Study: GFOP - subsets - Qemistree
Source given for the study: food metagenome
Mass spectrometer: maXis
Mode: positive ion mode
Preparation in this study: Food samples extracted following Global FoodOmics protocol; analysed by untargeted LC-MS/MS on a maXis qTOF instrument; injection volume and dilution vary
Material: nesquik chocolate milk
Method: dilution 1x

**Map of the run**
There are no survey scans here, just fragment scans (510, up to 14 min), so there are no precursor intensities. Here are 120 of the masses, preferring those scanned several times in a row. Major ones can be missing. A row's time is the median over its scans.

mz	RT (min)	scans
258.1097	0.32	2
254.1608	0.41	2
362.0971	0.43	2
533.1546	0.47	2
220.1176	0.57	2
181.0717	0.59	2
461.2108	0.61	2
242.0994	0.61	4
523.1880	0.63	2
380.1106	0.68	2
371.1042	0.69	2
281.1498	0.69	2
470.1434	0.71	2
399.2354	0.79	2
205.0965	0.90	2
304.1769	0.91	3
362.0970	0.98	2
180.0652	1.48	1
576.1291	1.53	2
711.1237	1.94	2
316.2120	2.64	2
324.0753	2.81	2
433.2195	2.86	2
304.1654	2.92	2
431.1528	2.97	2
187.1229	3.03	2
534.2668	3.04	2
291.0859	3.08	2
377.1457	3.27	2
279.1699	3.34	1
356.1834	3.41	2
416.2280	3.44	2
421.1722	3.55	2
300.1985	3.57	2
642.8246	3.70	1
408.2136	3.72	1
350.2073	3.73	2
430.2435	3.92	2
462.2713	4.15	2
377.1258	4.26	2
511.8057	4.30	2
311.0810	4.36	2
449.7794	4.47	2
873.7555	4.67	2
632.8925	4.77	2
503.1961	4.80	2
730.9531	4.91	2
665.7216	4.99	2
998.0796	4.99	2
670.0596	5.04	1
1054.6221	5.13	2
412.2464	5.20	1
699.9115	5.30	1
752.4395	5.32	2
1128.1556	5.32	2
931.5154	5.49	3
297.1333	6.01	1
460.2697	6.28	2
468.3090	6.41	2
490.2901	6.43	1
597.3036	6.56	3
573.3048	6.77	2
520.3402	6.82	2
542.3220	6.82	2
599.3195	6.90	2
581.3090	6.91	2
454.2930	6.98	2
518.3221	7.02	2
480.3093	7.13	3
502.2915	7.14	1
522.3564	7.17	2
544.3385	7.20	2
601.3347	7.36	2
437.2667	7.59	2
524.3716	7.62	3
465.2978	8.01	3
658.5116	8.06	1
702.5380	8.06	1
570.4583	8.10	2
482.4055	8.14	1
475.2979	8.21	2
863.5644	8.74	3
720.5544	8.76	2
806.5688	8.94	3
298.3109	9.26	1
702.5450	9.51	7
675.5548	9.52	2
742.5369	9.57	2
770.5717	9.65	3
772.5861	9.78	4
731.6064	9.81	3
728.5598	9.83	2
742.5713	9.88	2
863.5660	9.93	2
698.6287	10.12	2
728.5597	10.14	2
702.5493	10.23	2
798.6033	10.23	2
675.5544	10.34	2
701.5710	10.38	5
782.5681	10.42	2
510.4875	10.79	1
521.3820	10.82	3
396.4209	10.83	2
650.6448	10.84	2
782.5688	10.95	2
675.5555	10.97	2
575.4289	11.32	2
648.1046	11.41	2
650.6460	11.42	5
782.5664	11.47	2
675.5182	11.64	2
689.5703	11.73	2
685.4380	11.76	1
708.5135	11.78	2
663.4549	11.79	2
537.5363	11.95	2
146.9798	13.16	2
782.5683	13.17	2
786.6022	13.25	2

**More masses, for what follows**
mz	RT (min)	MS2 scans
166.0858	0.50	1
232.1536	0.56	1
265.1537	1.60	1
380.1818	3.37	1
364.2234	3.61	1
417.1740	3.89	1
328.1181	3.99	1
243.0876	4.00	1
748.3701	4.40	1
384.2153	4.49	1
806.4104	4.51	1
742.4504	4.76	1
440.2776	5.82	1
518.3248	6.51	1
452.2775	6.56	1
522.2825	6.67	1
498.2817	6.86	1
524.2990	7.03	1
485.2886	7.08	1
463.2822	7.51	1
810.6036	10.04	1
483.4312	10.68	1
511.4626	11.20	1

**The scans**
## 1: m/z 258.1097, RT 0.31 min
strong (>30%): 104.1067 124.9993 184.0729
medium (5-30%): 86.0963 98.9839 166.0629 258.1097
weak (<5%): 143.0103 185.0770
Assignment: [M+H]+, C8H20NO6P, C[N+](C)(C)CCOP(=O)([O-])OCC(O)CO, Glycero-3-phosphocholine [level 2].
Fragment ions: 258.1097: precursor; 184.0729: C5H15NO4P+ phosphocholine head group; 166.0629: C5H13NO3P+ from *P(=O)([O-])OCC[N+](C)(C)C; 124.9993: C2H6O4P+; 104.1067: C5H14NO+ choline; 98.9839: H4O4P+; 86.0963: C5H12N+

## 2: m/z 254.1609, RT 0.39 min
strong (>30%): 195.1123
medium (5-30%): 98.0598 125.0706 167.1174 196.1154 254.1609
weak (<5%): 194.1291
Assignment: Tentatively Verpacamide A, NC(N)=NCCCC1NC(=O)C2CCCN2C1=O or a related isomer (C11H19N5O2, [M+H]+).
Fragment ions: 254.1609: precursor; 195.1123: C10H15N2O2+ (CH5N3 lost); 194.1291: C10H16N3O+ (CH4N2O lost); 167.1174: C9H15N2O+ (C2H5N3O lost); 125.0706: C6H9N2O+; 98.0598: C5H8NO+

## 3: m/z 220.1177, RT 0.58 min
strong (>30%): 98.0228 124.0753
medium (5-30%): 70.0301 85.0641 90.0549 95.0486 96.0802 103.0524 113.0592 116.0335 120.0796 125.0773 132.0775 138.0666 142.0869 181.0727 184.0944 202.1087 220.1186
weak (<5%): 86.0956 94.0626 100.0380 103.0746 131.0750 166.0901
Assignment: [M+H]+ of C9H17NO5. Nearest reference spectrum pantothenic acid, CC(C)(CO)C(O)C(=O)NCCC(=O)O; the fit is partial, so an isomer is as likely.
Fragment ions: 220.1186: precursor; 142.0869: C7H12NO2+ (C2H6O3 lost); 124.0753: C7H10NO+; 116.0335: C4H6NO3+; 113.0592: C6H9O2+; 103.0746: C5H11O2+; 100.0380: C4H6NO2+; 98.0228: C4H4NO2+; 96.0802: C6H10N+; 95.0486: C6H7O+; 90.0549: C3H8NO2+; 86.0956: C5H12N+; 85.0641: C5H9O+

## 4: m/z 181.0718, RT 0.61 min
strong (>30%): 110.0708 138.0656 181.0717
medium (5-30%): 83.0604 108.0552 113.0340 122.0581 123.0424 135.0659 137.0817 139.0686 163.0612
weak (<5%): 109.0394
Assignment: [M+H]+, C7H8N4O2, Cn1cnc2c1c(=O)[nH]c(=O)n2C, Theobromine [level 2].
Fragment ions: 181.0717: precursor; 163.0612: C7H7N4O+ (H2O lost); 138.0656: C6H8N3O+ (HNCO lost); 137.0817: C6H9N4+ (CO2 lost); 135.0659: C6H7N4+ (CH2O2 lost); 123.0424: C5H5N3O+•; 122.0581: C5H6N4+•; 113.0340: C4H5N2O2+ (C3H4N2 lost); 110.0708: C5H8N3+ (C2HNO2 lost); 109.0394: C5H5N2O+ (C2H4N2O lost); 108.0552: C5H6N3+ (C2H3NO2 lost); 83.0604: C4H7N2+ (C3H2N2O2 lost)

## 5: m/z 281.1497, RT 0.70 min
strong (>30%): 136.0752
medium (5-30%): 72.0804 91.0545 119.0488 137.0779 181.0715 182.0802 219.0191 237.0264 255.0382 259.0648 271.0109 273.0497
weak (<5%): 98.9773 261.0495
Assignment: Tentatively Tyrosyl-Valine, CC(C)C(NC(=O)C(N)Cc1ccc(O)cc1)C(=O)O or a related isomer (C14H20N2O4, [M+H]+).
Fragment ions: 182.0802: C9H12NO3+ (C5H9NO lost); 136.0752: C8H10NO+; 119.0488: C8H7O+; 91.0545: C7H7+; 72.0804: C4H10N+

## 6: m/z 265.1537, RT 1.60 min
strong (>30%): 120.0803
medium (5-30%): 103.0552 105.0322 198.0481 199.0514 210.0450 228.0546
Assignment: Likely Feruloylputrescine, COc1cc(C=CC(=O)NCCCCN)ccc1O (C14H20N2O3, [M+H]+). This scan alone may not settle the call.
Fragment ions: 120.0803: C8H10N+; 105.0322: C7H5O+
Structure candidates for C14H20N2O3 [M+H]+, most likely first: 0.77 Feruloylputrescine, COc1cc(C=CC(=O)NCCCCN)ccc1O; 0.23 other

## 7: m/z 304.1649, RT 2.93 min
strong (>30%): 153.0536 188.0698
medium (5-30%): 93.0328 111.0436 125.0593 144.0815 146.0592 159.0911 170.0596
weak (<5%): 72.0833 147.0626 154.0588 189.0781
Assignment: Tentatively Val-trp, CC(C)C(N)C(=O)NC(Cc1c[nH]c2ccccc12)C(=O)O or a related isomer (C16H21N3O3, [M+H]+). Class: Carboxylic acids and derivatives. This scan alone may not settle the call.
Fragment ions: 188.0698: C11H10NO2+; 170.0596: C11H8NO+; 159.0911: C10H11N2+; 153.0536: C8H9O3+; 146.0592: C9H8NO+; 144.0815: C10H10N+; 125.0593: C7H9O2+; 111.0436: C6H7O2+; 93.0328: C6H5O+

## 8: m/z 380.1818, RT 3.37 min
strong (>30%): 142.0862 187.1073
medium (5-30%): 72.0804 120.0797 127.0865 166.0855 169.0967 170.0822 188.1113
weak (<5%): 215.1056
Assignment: Likely Asp-Val-Phe, CC(C)C(NC(=O)C(N)CC(=O)O)C(=O)NC(Cc1ccccc1)C(=O)O or a close isomer (C18H25N3O6, [M+H]+).
Fragment ions: 187.1073: C8H15N2O3+; 169.0967: C8H13N2O2+; 166.0855: C9H12NO2+; 142.0862: C7H12NO2+; 127.0865: C6H11N2O+; 120.0797: C8H10N+; 72.0804: C4H10N+

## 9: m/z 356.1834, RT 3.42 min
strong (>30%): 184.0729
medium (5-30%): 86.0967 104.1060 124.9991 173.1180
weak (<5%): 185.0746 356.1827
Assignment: Likely the lipid LPC 6:0 (C14H30NO7P, [M+H]+).
Fragment ions: 356.1827: precursor; 184.0729: C5H15NO4P+; 124.9991: C2H6O4P+; 104.1060: C5H14NO+; 86.0967: C5H12N+

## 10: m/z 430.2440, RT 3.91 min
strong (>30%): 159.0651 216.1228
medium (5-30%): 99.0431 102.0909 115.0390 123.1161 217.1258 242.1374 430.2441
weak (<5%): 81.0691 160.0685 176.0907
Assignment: Likely COC(=O)CCC(=O)OCCN1C(C)(C)CC(OC(=O)CCC(=O)OC)CC1(C)C (C21H35NO8, [M+H]+).
Fragment ions: 430.2441: precursor; 242.1374: C12H20NO4+; 216.1228: C10H18NO4+; 176.0907: C7H14NO4+; 159.0651: C7H11O4+ from *CCOC(=O)CCC(=O)OC; 123.1161: C9H15+; 115.0390: C5H7O3+ from *C(=O)CCC(=O)OC; 102.0909: C5H12NO+; 99.0431: C5H7O2+
Structure candidates for C21H35NO8 [M+H]+, most likely first: 0.78 COC(=O)CCC(=O)OCCN1C(C)(C)CC(OC(=O)CCC(=O)OC)CC1(C)C; 0.22 other

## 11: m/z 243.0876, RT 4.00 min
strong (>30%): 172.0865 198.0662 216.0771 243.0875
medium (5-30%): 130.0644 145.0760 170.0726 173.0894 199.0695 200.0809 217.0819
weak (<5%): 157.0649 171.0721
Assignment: Neutral formula C12H10N4O2 ([M+H]+); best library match lumichrome, SMILES [nH]1c(=O)[nH]c2nc3cc(C)c(C)cc3nc2c1=O.
Fragment ions: 243.0875: precursor; 216.0771: C11H10N3O2+ (HCN lost); 200.0809: C11H10N3O+ (HNCO lost); 198.0662: C11H8N3O+ (CH3NO lost); 172.0865: C10H10N3+ (C2HNO2 lost); 145.0760: C9H9N2+ (C3H2N2O2 lost); 130.0644: C9H8N+

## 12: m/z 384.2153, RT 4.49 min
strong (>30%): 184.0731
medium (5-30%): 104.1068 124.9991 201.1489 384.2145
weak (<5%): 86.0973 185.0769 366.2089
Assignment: Tentatively the lipid LPC 8:0 (C16H34NO7P, [M+H]+).
Fragment ions: 384.2145: precursor; 201.1489: C11H21O3+; 184.0731: C5H15NO4P+; 124.9991: C2H6O4P+; 104.1068: C5H14NO+

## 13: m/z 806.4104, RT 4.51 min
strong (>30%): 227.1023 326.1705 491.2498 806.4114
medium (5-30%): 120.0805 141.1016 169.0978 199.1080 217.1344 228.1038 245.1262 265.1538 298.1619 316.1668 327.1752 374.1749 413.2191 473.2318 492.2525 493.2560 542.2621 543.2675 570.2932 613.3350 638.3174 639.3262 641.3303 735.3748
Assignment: Likely CC(N)C(=O)N1CCCC1C(=O)NC(Cc1ccccc1)C(=O)N1CCCC1C(=O)NC(CCC(=O)O)C(=O)NC(C(=O)NC(Cc1ccccc1)C(=O)O)C(C)C or a close isomer (C41H55N7O10, [M+H]+).
Fragment ions: 806.4114: precursor; 265.1538: C14H21N2O3+; 217.1344: C13H17N2O+; 199.1080: C9H15N2O3+; 169.0978: C8H13N2O2+; 141.1016: C7H13N2O+; 120.0805: C8H10N+

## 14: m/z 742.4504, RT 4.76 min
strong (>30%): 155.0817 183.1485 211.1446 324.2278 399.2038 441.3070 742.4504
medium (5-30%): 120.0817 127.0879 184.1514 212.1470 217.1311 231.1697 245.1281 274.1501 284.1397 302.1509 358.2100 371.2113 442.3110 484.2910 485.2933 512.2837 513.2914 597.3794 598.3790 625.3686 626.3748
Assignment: Tentatively CCC(C)C(NC(=O)C(NC(=O)C1CCCN1C(=O)C(Cc1ccccc1)NC(=O)C1CCCN1C(=O)CN)C(C)CC)C(=O)NC(C(=O)O)C(C)C or a related isomer (C38H59N7O8, [M+H]+).
Fragment ions: 742.4504: precursor; 626.3748: C35H52N3O7+; 598.3790: C29H52N5O8+; 324.2278: C17H30N3O3+; 284.1397: C16H18N3O2+; 274.1501: C10H20N5O4+; 245.1281: C14H17N2O2+; 231.1697: C11H23N2O3+; 211.1446: C11H19N2O2+; 183.1485: C10H19N2O+; 155.0817: C7H11N2O2+
Structure candidates for C38H59N7O8 [M+H]+, most likely first: 0.42 CCC(C)C(NC(=O)C(NC(=O)C1CCCN1C(=O)C(Cc1ccccc1)NC(=O)C1CCCN1C(=O)CN)C(C)CC)C(=O)NC(C(=O)O)C(C)C; 0.12 CCC(C)C(NC(=O)C1CCCN1C(=O)C(Cc1ccccc1)NC(=O)C1CCCN1C(=O)CN)C(=O)NC(CC(C)C)C(=O)NC(C(=O)O)C(C)C; 0.46 other

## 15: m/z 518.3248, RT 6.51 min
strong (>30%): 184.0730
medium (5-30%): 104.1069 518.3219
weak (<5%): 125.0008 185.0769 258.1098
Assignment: [M+H]+ of LPC 18:3, C26H48NO7P (rule-based lipid annotation).
Fragment ions: 518.3219: precursor; 184.0730: C5H15NO4P+; 104.1069: C5H14NO+

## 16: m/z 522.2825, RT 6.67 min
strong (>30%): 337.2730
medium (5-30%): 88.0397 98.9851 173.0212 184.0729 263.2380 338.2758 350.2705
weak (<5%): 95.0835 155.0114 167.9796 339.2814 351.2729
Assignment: Likely the lipid LPS 18:2 (C24H44NO9P, [M+H]+).
Fragment ions: 337.2730: C21H37O3+; 263.2380: C18H31O+; 184.0729: C5H15NO4P+; 173.0212: C3H10O6P+; 88.0397: C3H6NO2+

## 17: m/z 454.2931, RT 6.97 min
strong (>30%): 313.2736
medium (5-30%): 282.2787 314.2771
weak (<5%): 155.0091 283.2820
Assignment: LPE 16:0, C21H44NO7P, [M+H]+; lysophosphatidylethanolamine by its class-specific fragments.
Fragment ions: 313.2736: C19H37O3+; 282.2787: C18H36NO+

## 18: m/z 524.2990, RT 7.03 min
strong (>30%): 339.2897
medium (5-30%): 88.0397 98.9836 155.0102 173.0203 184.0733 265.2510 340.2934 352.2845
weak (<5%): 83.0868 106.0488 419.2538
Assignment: Level 3: C24H46NO9P | [M+H]+ | LPS 18:1 or isomer.
Fragment ions: 352.2845: C21H38NO3+; 339.2897: C21H39O3+; 265.2510: C18H33O+; 173.0203: C3H10O6P+; 155.0102: C3H8O5P+; 106.0488: C3H8NO3+; 98.9836: H4O4P+; 88.0397: C3H6NO2+

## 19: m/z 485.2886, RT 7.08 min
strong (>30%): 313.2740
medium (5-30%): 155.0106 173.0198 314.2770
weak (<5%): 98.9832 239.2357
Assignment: LPG 16:0, C22H45O9P, [M+H]+ (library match). Branching and the place of the chain on the backbone are not determined.
Fragment ions: 313.2740: C19H37O3+; 239.2357: C16H31O+; 173.0198: C3H10O6P+; 155.0106: C3H8O5P+

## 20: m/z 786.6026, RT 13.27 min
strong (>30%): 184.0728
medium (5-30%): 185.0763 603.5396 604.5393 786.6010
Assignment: PC 36:2, C44H84NO8P, [M+H]+; phosphatidylcholine by its class-specific fragments.
Fragment ions: 786.6010: precursor; 184.0728: C5H15NO4P+

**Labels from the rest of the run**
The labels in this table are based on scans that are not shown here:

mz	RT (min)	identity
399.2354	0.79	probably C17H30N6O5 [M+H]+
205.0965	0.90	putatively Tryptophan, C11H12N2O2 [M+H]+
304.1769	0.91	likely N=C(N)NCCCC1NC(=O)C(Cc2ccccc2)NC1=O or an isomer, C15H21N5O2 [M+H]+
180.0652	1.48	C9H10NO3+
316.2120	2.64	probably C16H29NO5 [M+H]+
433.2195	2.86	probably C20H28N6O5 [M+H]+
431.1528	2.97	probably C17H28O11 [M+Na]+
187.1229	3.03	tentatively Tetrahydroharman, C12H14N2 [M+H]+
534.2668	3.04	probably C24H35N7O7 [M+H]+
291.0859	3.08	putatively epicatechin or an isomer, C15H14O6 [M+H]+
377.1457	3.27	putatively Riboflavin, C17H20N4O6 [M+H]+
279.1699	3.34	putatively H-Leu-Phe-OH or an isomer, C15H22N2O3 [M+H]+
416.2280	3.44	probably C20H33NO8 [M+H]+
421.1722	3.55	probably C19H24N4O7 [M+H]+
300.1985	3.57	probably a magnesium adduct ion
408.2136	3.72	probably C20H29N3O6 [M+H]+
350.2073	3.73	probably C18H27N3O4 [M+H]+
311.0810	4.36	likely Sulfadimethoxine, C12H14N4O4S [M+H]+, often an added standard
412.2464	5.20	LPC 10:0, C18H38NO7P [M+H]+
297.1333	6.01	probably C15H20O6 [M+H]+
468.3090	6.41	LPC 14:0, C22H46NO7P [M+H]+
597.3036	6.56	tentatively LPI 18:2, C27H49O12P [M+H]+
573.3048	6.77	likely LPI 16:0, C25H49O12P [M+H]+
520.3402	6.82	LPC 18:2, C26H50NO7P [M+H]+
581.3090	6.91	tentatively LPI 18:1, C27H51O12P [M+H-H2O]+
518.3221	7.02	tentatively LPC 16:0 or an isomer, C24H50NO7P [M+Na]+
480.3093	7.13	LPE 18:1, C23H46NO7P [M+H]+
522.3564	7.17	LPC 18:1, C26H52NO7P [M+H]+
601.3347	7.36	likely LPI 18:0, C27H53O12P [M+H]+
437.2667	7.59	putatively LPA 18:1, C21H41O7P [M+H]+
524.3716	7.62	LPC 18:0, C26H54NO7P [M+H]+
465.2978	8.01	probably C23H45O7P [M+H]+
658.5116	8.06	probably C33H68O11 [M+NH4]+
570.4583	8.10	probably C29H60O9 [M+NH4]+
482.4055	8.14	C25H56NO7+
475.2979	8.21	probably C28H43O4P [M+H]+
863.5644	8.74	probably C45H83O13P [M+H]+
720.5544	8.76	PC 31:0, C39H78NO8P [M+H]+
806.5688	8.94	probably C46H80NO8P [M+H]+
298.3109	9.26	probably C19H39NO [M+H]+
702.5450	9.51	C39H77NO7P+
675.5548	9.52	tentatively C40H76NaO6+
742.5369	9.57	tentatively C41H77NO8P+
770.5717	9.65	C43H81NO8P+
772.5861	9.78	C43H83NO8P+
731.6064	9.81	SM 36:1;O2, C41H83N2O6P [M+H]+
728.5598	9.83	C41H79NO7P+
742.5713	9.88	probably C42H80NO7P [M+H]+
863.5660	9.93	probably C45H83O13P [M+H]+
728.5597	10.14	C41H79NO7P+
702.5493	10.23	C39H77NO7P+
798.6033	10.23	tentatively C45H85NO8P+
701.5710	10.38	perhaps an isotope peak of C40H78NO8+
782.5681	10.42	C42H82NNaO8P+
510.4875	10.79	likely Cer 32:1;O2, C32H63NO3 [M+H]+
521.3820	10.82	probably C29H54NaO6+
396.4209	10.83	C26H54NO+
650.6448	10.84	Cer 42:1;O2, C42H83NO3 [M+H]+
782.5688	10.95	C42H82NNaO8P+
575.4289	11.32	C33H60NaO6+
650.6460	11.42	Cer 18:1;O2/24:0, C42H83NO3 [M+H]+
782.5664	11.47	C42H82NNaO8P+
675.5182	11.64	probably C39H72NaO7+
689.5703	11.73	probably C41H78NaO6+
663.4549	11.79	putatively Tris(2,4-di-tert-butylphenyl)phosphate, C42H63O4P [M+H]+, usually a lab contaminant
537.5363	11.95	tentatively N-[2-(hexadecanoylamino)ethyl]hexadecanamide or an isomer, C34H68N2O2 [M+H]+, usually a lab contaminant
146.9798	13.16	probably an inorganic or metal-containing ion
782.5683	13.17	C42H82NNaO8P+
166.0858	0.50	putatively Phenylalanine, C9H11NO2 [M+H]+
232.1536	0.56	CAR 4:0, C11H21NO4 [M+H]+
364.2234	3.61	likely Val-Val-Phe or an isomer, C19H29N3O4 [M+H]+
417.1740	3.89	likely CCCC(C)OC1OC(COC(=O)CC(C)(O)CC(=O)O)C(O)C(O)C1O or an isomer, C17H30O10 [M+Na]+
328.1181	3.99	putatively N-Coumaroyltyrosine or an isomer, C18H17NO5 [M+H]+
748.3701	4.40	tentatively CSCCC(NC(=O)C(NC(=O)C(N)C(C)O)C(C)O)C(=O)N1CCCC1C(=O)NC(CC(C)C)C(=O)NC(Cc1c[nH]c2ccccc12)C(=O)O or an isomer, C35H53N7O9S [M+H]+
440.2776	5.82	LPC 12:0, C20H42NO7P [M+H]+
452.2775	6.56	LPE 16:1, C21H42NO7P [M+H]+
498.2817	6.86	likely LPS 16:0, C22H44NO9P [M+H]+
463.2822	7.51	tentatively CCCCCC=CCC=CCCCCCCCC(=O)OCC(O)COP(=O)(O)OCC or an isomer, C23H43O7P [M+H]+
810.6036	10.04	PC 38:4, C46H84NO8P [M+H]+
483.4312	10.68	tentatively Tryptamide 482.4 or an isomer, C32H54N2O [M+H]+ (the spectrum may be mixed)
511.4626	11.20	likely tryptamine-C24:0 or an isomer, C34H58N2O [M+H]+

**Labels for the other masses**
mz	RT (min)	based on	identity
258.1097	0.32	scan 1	putatively Glycero-3-phosphocholine, C8H20NO6P [M+H]+
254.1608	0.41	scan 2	tentatively Verpacamide A or an isomer, C11H19N5O2 [M+H]+
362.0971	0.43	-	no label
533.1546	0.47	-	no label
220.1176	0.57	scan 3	tentatively pantothenic acid or an isomer, C9H17NO5 [M+H]+
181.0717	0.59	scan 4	putatively Theobromine, C7H8N4O2 [M+H]+
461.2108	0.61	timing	probably [2M+Na]+ of the molecule that gives 220.1176 (tentatively pantothenic acid or an isomer)
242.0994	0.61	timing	probably [M+Na]+ of the molecule that gives 220.1176 (tentatively pantothenic acid or an isomer)
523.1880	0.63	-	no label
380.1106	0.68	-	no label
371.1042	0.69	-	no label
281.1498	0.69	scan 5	tentatively Tyrosyl-Valine or an isomer, C14H20N2O4 [M+H]+
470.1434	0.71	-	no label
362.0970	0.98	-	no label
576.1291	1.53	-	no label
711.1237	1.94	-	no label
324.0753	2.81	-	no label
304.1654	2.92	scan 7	tentatively Val-trp or an isomer, C16H21N3O3 [M+H]+
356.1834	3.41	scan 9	likely LPC 6:0, C14H30NO7P [M+H]+
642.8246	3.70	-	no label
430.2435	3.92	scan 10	likely COC(=O)CCC(=O)OCCN1C(C)(C)CC(OC(=O)CCC(=O)OC)CC1(C)C, C21H35NO8 [M+H]+, usually a lab contaminant
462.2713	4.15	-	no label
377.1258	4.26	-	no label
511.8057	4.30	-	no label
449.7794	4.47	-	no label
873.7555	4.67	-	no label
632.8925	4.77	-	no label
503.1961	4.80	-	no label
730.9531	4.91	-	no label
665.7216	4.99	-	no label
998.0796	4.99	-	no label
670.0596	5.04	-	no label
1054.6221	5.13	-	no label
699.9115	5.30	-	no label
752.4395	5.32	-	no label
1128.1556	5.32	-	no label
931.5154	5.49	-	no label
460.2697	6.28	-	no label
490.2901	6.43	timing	probably [M+Na]+ of the molecule that gives 468.3090 (LPC 14:0)
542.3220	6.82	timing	probably [M+Na]+ of the molecule that gives 520.3402 (LPC 18:2)
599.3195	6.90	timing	probably [M+H]+ of the molecule that gives 581.3090 (tentatively LPI 18:1)
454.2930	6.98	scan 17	LPE 16:0, C21H44NO7P [M+H]+
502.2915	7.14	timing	probably [M+Na]+ of the molecule that gives 480.3093 (LPE 18:1)
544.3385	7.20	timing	probably [M+Na]+ of the molecule that gives 522.3564 (LPC 18:1)
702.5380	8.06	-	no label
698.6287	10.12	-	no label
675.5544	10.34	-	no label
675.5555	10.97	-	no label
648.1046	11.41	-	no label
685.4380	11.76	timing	probably [M+Na]+ of the molecule that gives 663.4549 (putatively Tris(2,4-di-tert-butylphenyl)phosphate), usually a lab contaminant
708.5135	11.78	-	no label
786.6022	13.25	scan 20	PC 36:2, C44H84NO8P [M+H]+
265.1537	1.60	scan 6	likely Feruloylputrescine, C14H20N2O3 [M+H]+
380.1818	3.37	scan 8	likely Asp-Val-Phe or an isomer, C18H25N3O6 [M+H]+
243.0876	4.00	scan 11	putatively lumichrome, C12H10N4O2 [M+H]+
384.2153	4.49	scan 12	tentatively LPC 8:0, C16H34NO7P [M+H]+
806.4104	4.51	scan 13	likely CC(N)C(=O)N1CCCC1C(=O)NC(Cc1ccccc1)C(=O)N1CCCC1C(=O)NC(CCC(=O)O)C(=O)NC(C(=O)NC(Cc1ccccc1)C(=O)O)C(C)C or an isomer, C41H55N7O10 [M+H]+
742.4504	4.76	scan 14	tentatively CCC(C)C(NC(=O)C(NC(=O)C1CCCN1C(=O)C(Cc1ccccc1)NC(=O)C1CCCN1C(=O)CN)C(C)CC)C(=O)NC(C(=O)O)C(C)C or an isomer, C38H59N7O8 [M+H]+
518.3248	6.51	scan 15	LPC 18:3, C26H48NO7P [M+H]+
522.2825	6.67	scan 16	likely LPS 18:2, C24H44NO9P [M+H]+
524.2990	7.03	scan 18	tentatively LPS 18:1 or an isomer, C24H46NO9P [M+H]+
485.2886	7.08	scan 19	putatively LPG 16:0, C22H45O9P [M+H]+

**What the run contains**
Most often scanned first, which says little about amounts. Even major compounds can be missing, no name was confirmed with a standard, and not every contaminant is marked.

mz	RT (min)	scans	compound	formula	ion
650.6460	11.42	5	Cer 18:1;O2/24:0	C42H83NO3	[M+H]+
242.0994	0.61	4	tentatively pantothenic acid or an isomer	C9H17NO5	probably [M+Na]+
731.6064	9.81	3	SM 36:1;O2	C41H83N2O6P	[M+H]+
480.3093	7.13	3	LPE 18:1	C23H46NO7P	[M+H]+
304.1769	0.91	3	likely N=C(N)NCCCC1NC(=O)C(Cc2ccccc2)NC1=O or an isomer	C15H21N5O2	[M+H]+
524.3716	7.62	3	LPC 18:0	C26H54NO7P	[M+H]+
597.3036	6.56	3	tentatively LPI 18:2	C27H49O12P	[M+H]+
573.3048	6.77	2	likely LPI 16:0	C25H49O12P	[M+H]+
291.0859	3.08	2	putatively epicatechin or an isomer	C15H14O6	[M+H]+
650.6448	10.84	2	Cer 42:1;O2	C42H83NO3	[M+H]+
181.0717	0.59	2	putatively Theobromine	C7H8N4O2	[M+H]+
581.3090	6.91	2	tentatively LPI 18:1	C27H51O12P	[M+H-H2O]+
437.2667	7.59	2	putatively LPA 18:1	C21H41O7P	[M+H]+
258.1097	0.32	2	putatively Glycero-3-phosphocholine	C8H20NO6P	[M+H]+
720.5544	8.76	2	PC 31:0	C39H78NO8P	[M+H]+
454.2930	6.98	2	LPE 16:0	C21H44NO7P	[M+H]+
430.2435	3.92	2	likely COC(=O)CCC(=O)OCCN1C(C)(C)CC(OC(=O)CCC(=O)OC)CC1(C)C, usually a lab contaminant	C21H35NO8	[M+H]+
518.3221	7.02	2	tentatively LPC 16:0 or an isomer	C24H50NO7P	[M+Na]+
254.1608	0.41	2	tentatively Verpacamide A or an isomer	C11H19N5O2	[M+H]+
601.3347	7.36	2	likely LPI 18:0	C27H53O12P	[M+H]+
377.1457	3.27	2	putatively Riboflavin	C17H20N4O6	[M+H]+
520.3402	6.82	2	LPC 18:2	C26H50NO7P	[M+H]+
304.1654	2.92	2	tentatively Val-trp or an isomer	C16H21N3O3	[M+H]+
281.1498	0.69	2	tentatively Tyrosyl-Valine or an isomer	C14H20N2O4	[M+H]+
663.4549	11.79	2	putatively Tris(2,4-di-tert-butylphenyl)phosphate, usually a lab contaminant	C42H63O4P	[M+H]+
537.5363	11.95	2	tentatively N-[2-(hexadecanoylamino)ethyl]hexadecanamide or an isomer, usually a lab contaminant	C34H68N2O2	[M+H]+
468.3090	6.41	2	LPC 14:0	C22H46NO7P	[M+H]+
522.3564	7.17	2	LPC 18:1	C26H52NO7P	[M+H]+
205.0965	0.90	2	putatively Tryptophan	C11H12N2O2	[M+H]+
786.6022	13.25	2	PC 36:2	C44H84NO8P	[M+H]+
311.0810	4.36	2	likely Sulfadimethoxine, often an added standard	C12H14N4O4S	[M+H]+
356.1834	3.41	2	likely LPC 6:0	C14H30NO7P	[M+H]+
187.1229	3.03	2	tentatively Tetrahydroharman	C12H14N2	[M+H]+
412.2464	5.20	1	LPC 10:0	C18H38NO7P	[M+H]+
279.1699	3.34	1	putatively H-Leu-Phe-OH or an isomer	C15H22N2O3	[M+H]+
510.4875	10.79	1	likely Cer 32:1;O2	C32H63NO3	[M+H]+
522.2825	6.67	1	likely LPS 18:2	C24H44NO9P	[M+H]+
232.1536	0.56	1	CAR 4:0	C11H21NO4	[M+H]+
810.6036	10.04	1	PC 38:4	C46H84NO8P	[M+H]+
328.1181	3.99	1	putatively N-Coumaroyltyrosine or an isomer	C18H17NO5	[M+H]+
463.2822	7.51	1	tentatively CCCCCC=CCC=CCCCCCCCC(=O)OCC(O)COP(=O)(O)OCC or an isomer	C23H43O7P	[M+H]+
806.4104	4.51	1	likely CC(N)C(=O)N1CCCC1C(=O)NC(Cc1ccccc1)C(=O)N1CCCC1C(=O)NC(CCC(=O)O)C(=O)NC(C(=O)NC(Cc1ccccc1)C(=O)O)C(C)C or an isomer	C41H55N7O10	[M+H]+
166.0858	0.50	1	putatively Phenylalanine	C9H11NO2	[M+H]+
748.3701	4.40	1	tentatively CSCCC(NC(=O)C(NC(=O)C(N)C(C)O)C(C)O)C(=O)N1CCCC1C(=O)NC(CC(C)C)C(=O)NC(Cc1c[nH]c2ccccc12)C(=O)O or an isomer	C35H53N7O9S	[M+H]+
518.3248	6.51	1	LPC 18:3	C26H48NO7P	[M+H]+
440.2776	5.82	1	LPC 12:0	C20H42NO7P	[M+H]+
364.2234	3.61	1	likely Val-Val-Phe or an isomer	C19H29N3O4	[M+H]+
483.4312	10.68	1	tentatively Tryptamide 482.4 or an isomer (the spectrum may be mixed)	C32H54N2O	[M+H]+
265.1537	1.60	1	likely Feruloylputrescine	C14H20N2O3	[M+H]+
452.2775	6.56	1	LPE 16:1	C21H42NO7P	[M+H]+
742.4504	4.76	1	tentatively CCC(C)C(NC(=O)C(NC(=O)C1CCCN1C(=O)C(Cc1ccccc1)NC(=O)C1CCCN1C(=O)CN)C(C)CC)C(=O)NC(C(=O)O)C(C)C or an isomer	C38H59N7O8	[M+H]+
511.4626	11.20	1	likely tryptamine-C24:0 or an isomer	C34H58N2O	[M+H]+
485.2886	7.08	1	putatively LPG 16:0	C22H45O9P	[M+H]+
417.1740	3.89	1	likely CCCC(C)OC1OC(COC(=O)CC(C)(O)CC(=O)O)C(O)C(O)C1O or an isomer	C17H30O10	[M+Na]+
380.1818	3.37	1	likely Asp-Val-Phe or an isomer	C18H25N3O6	[M+H]+
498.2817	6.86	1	likely LPS 16:0	C22H44NO9P	[M+H]+
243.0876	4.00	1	putatively lumichrome	C12H10N4O2	[M+H]+
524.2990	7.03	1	tentatively LPS 18:1 or an isomer	C24H46NO9P	[M+H]+
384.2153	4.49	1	tentatively LPC 8:0	C16H34NO7P	[M+H]+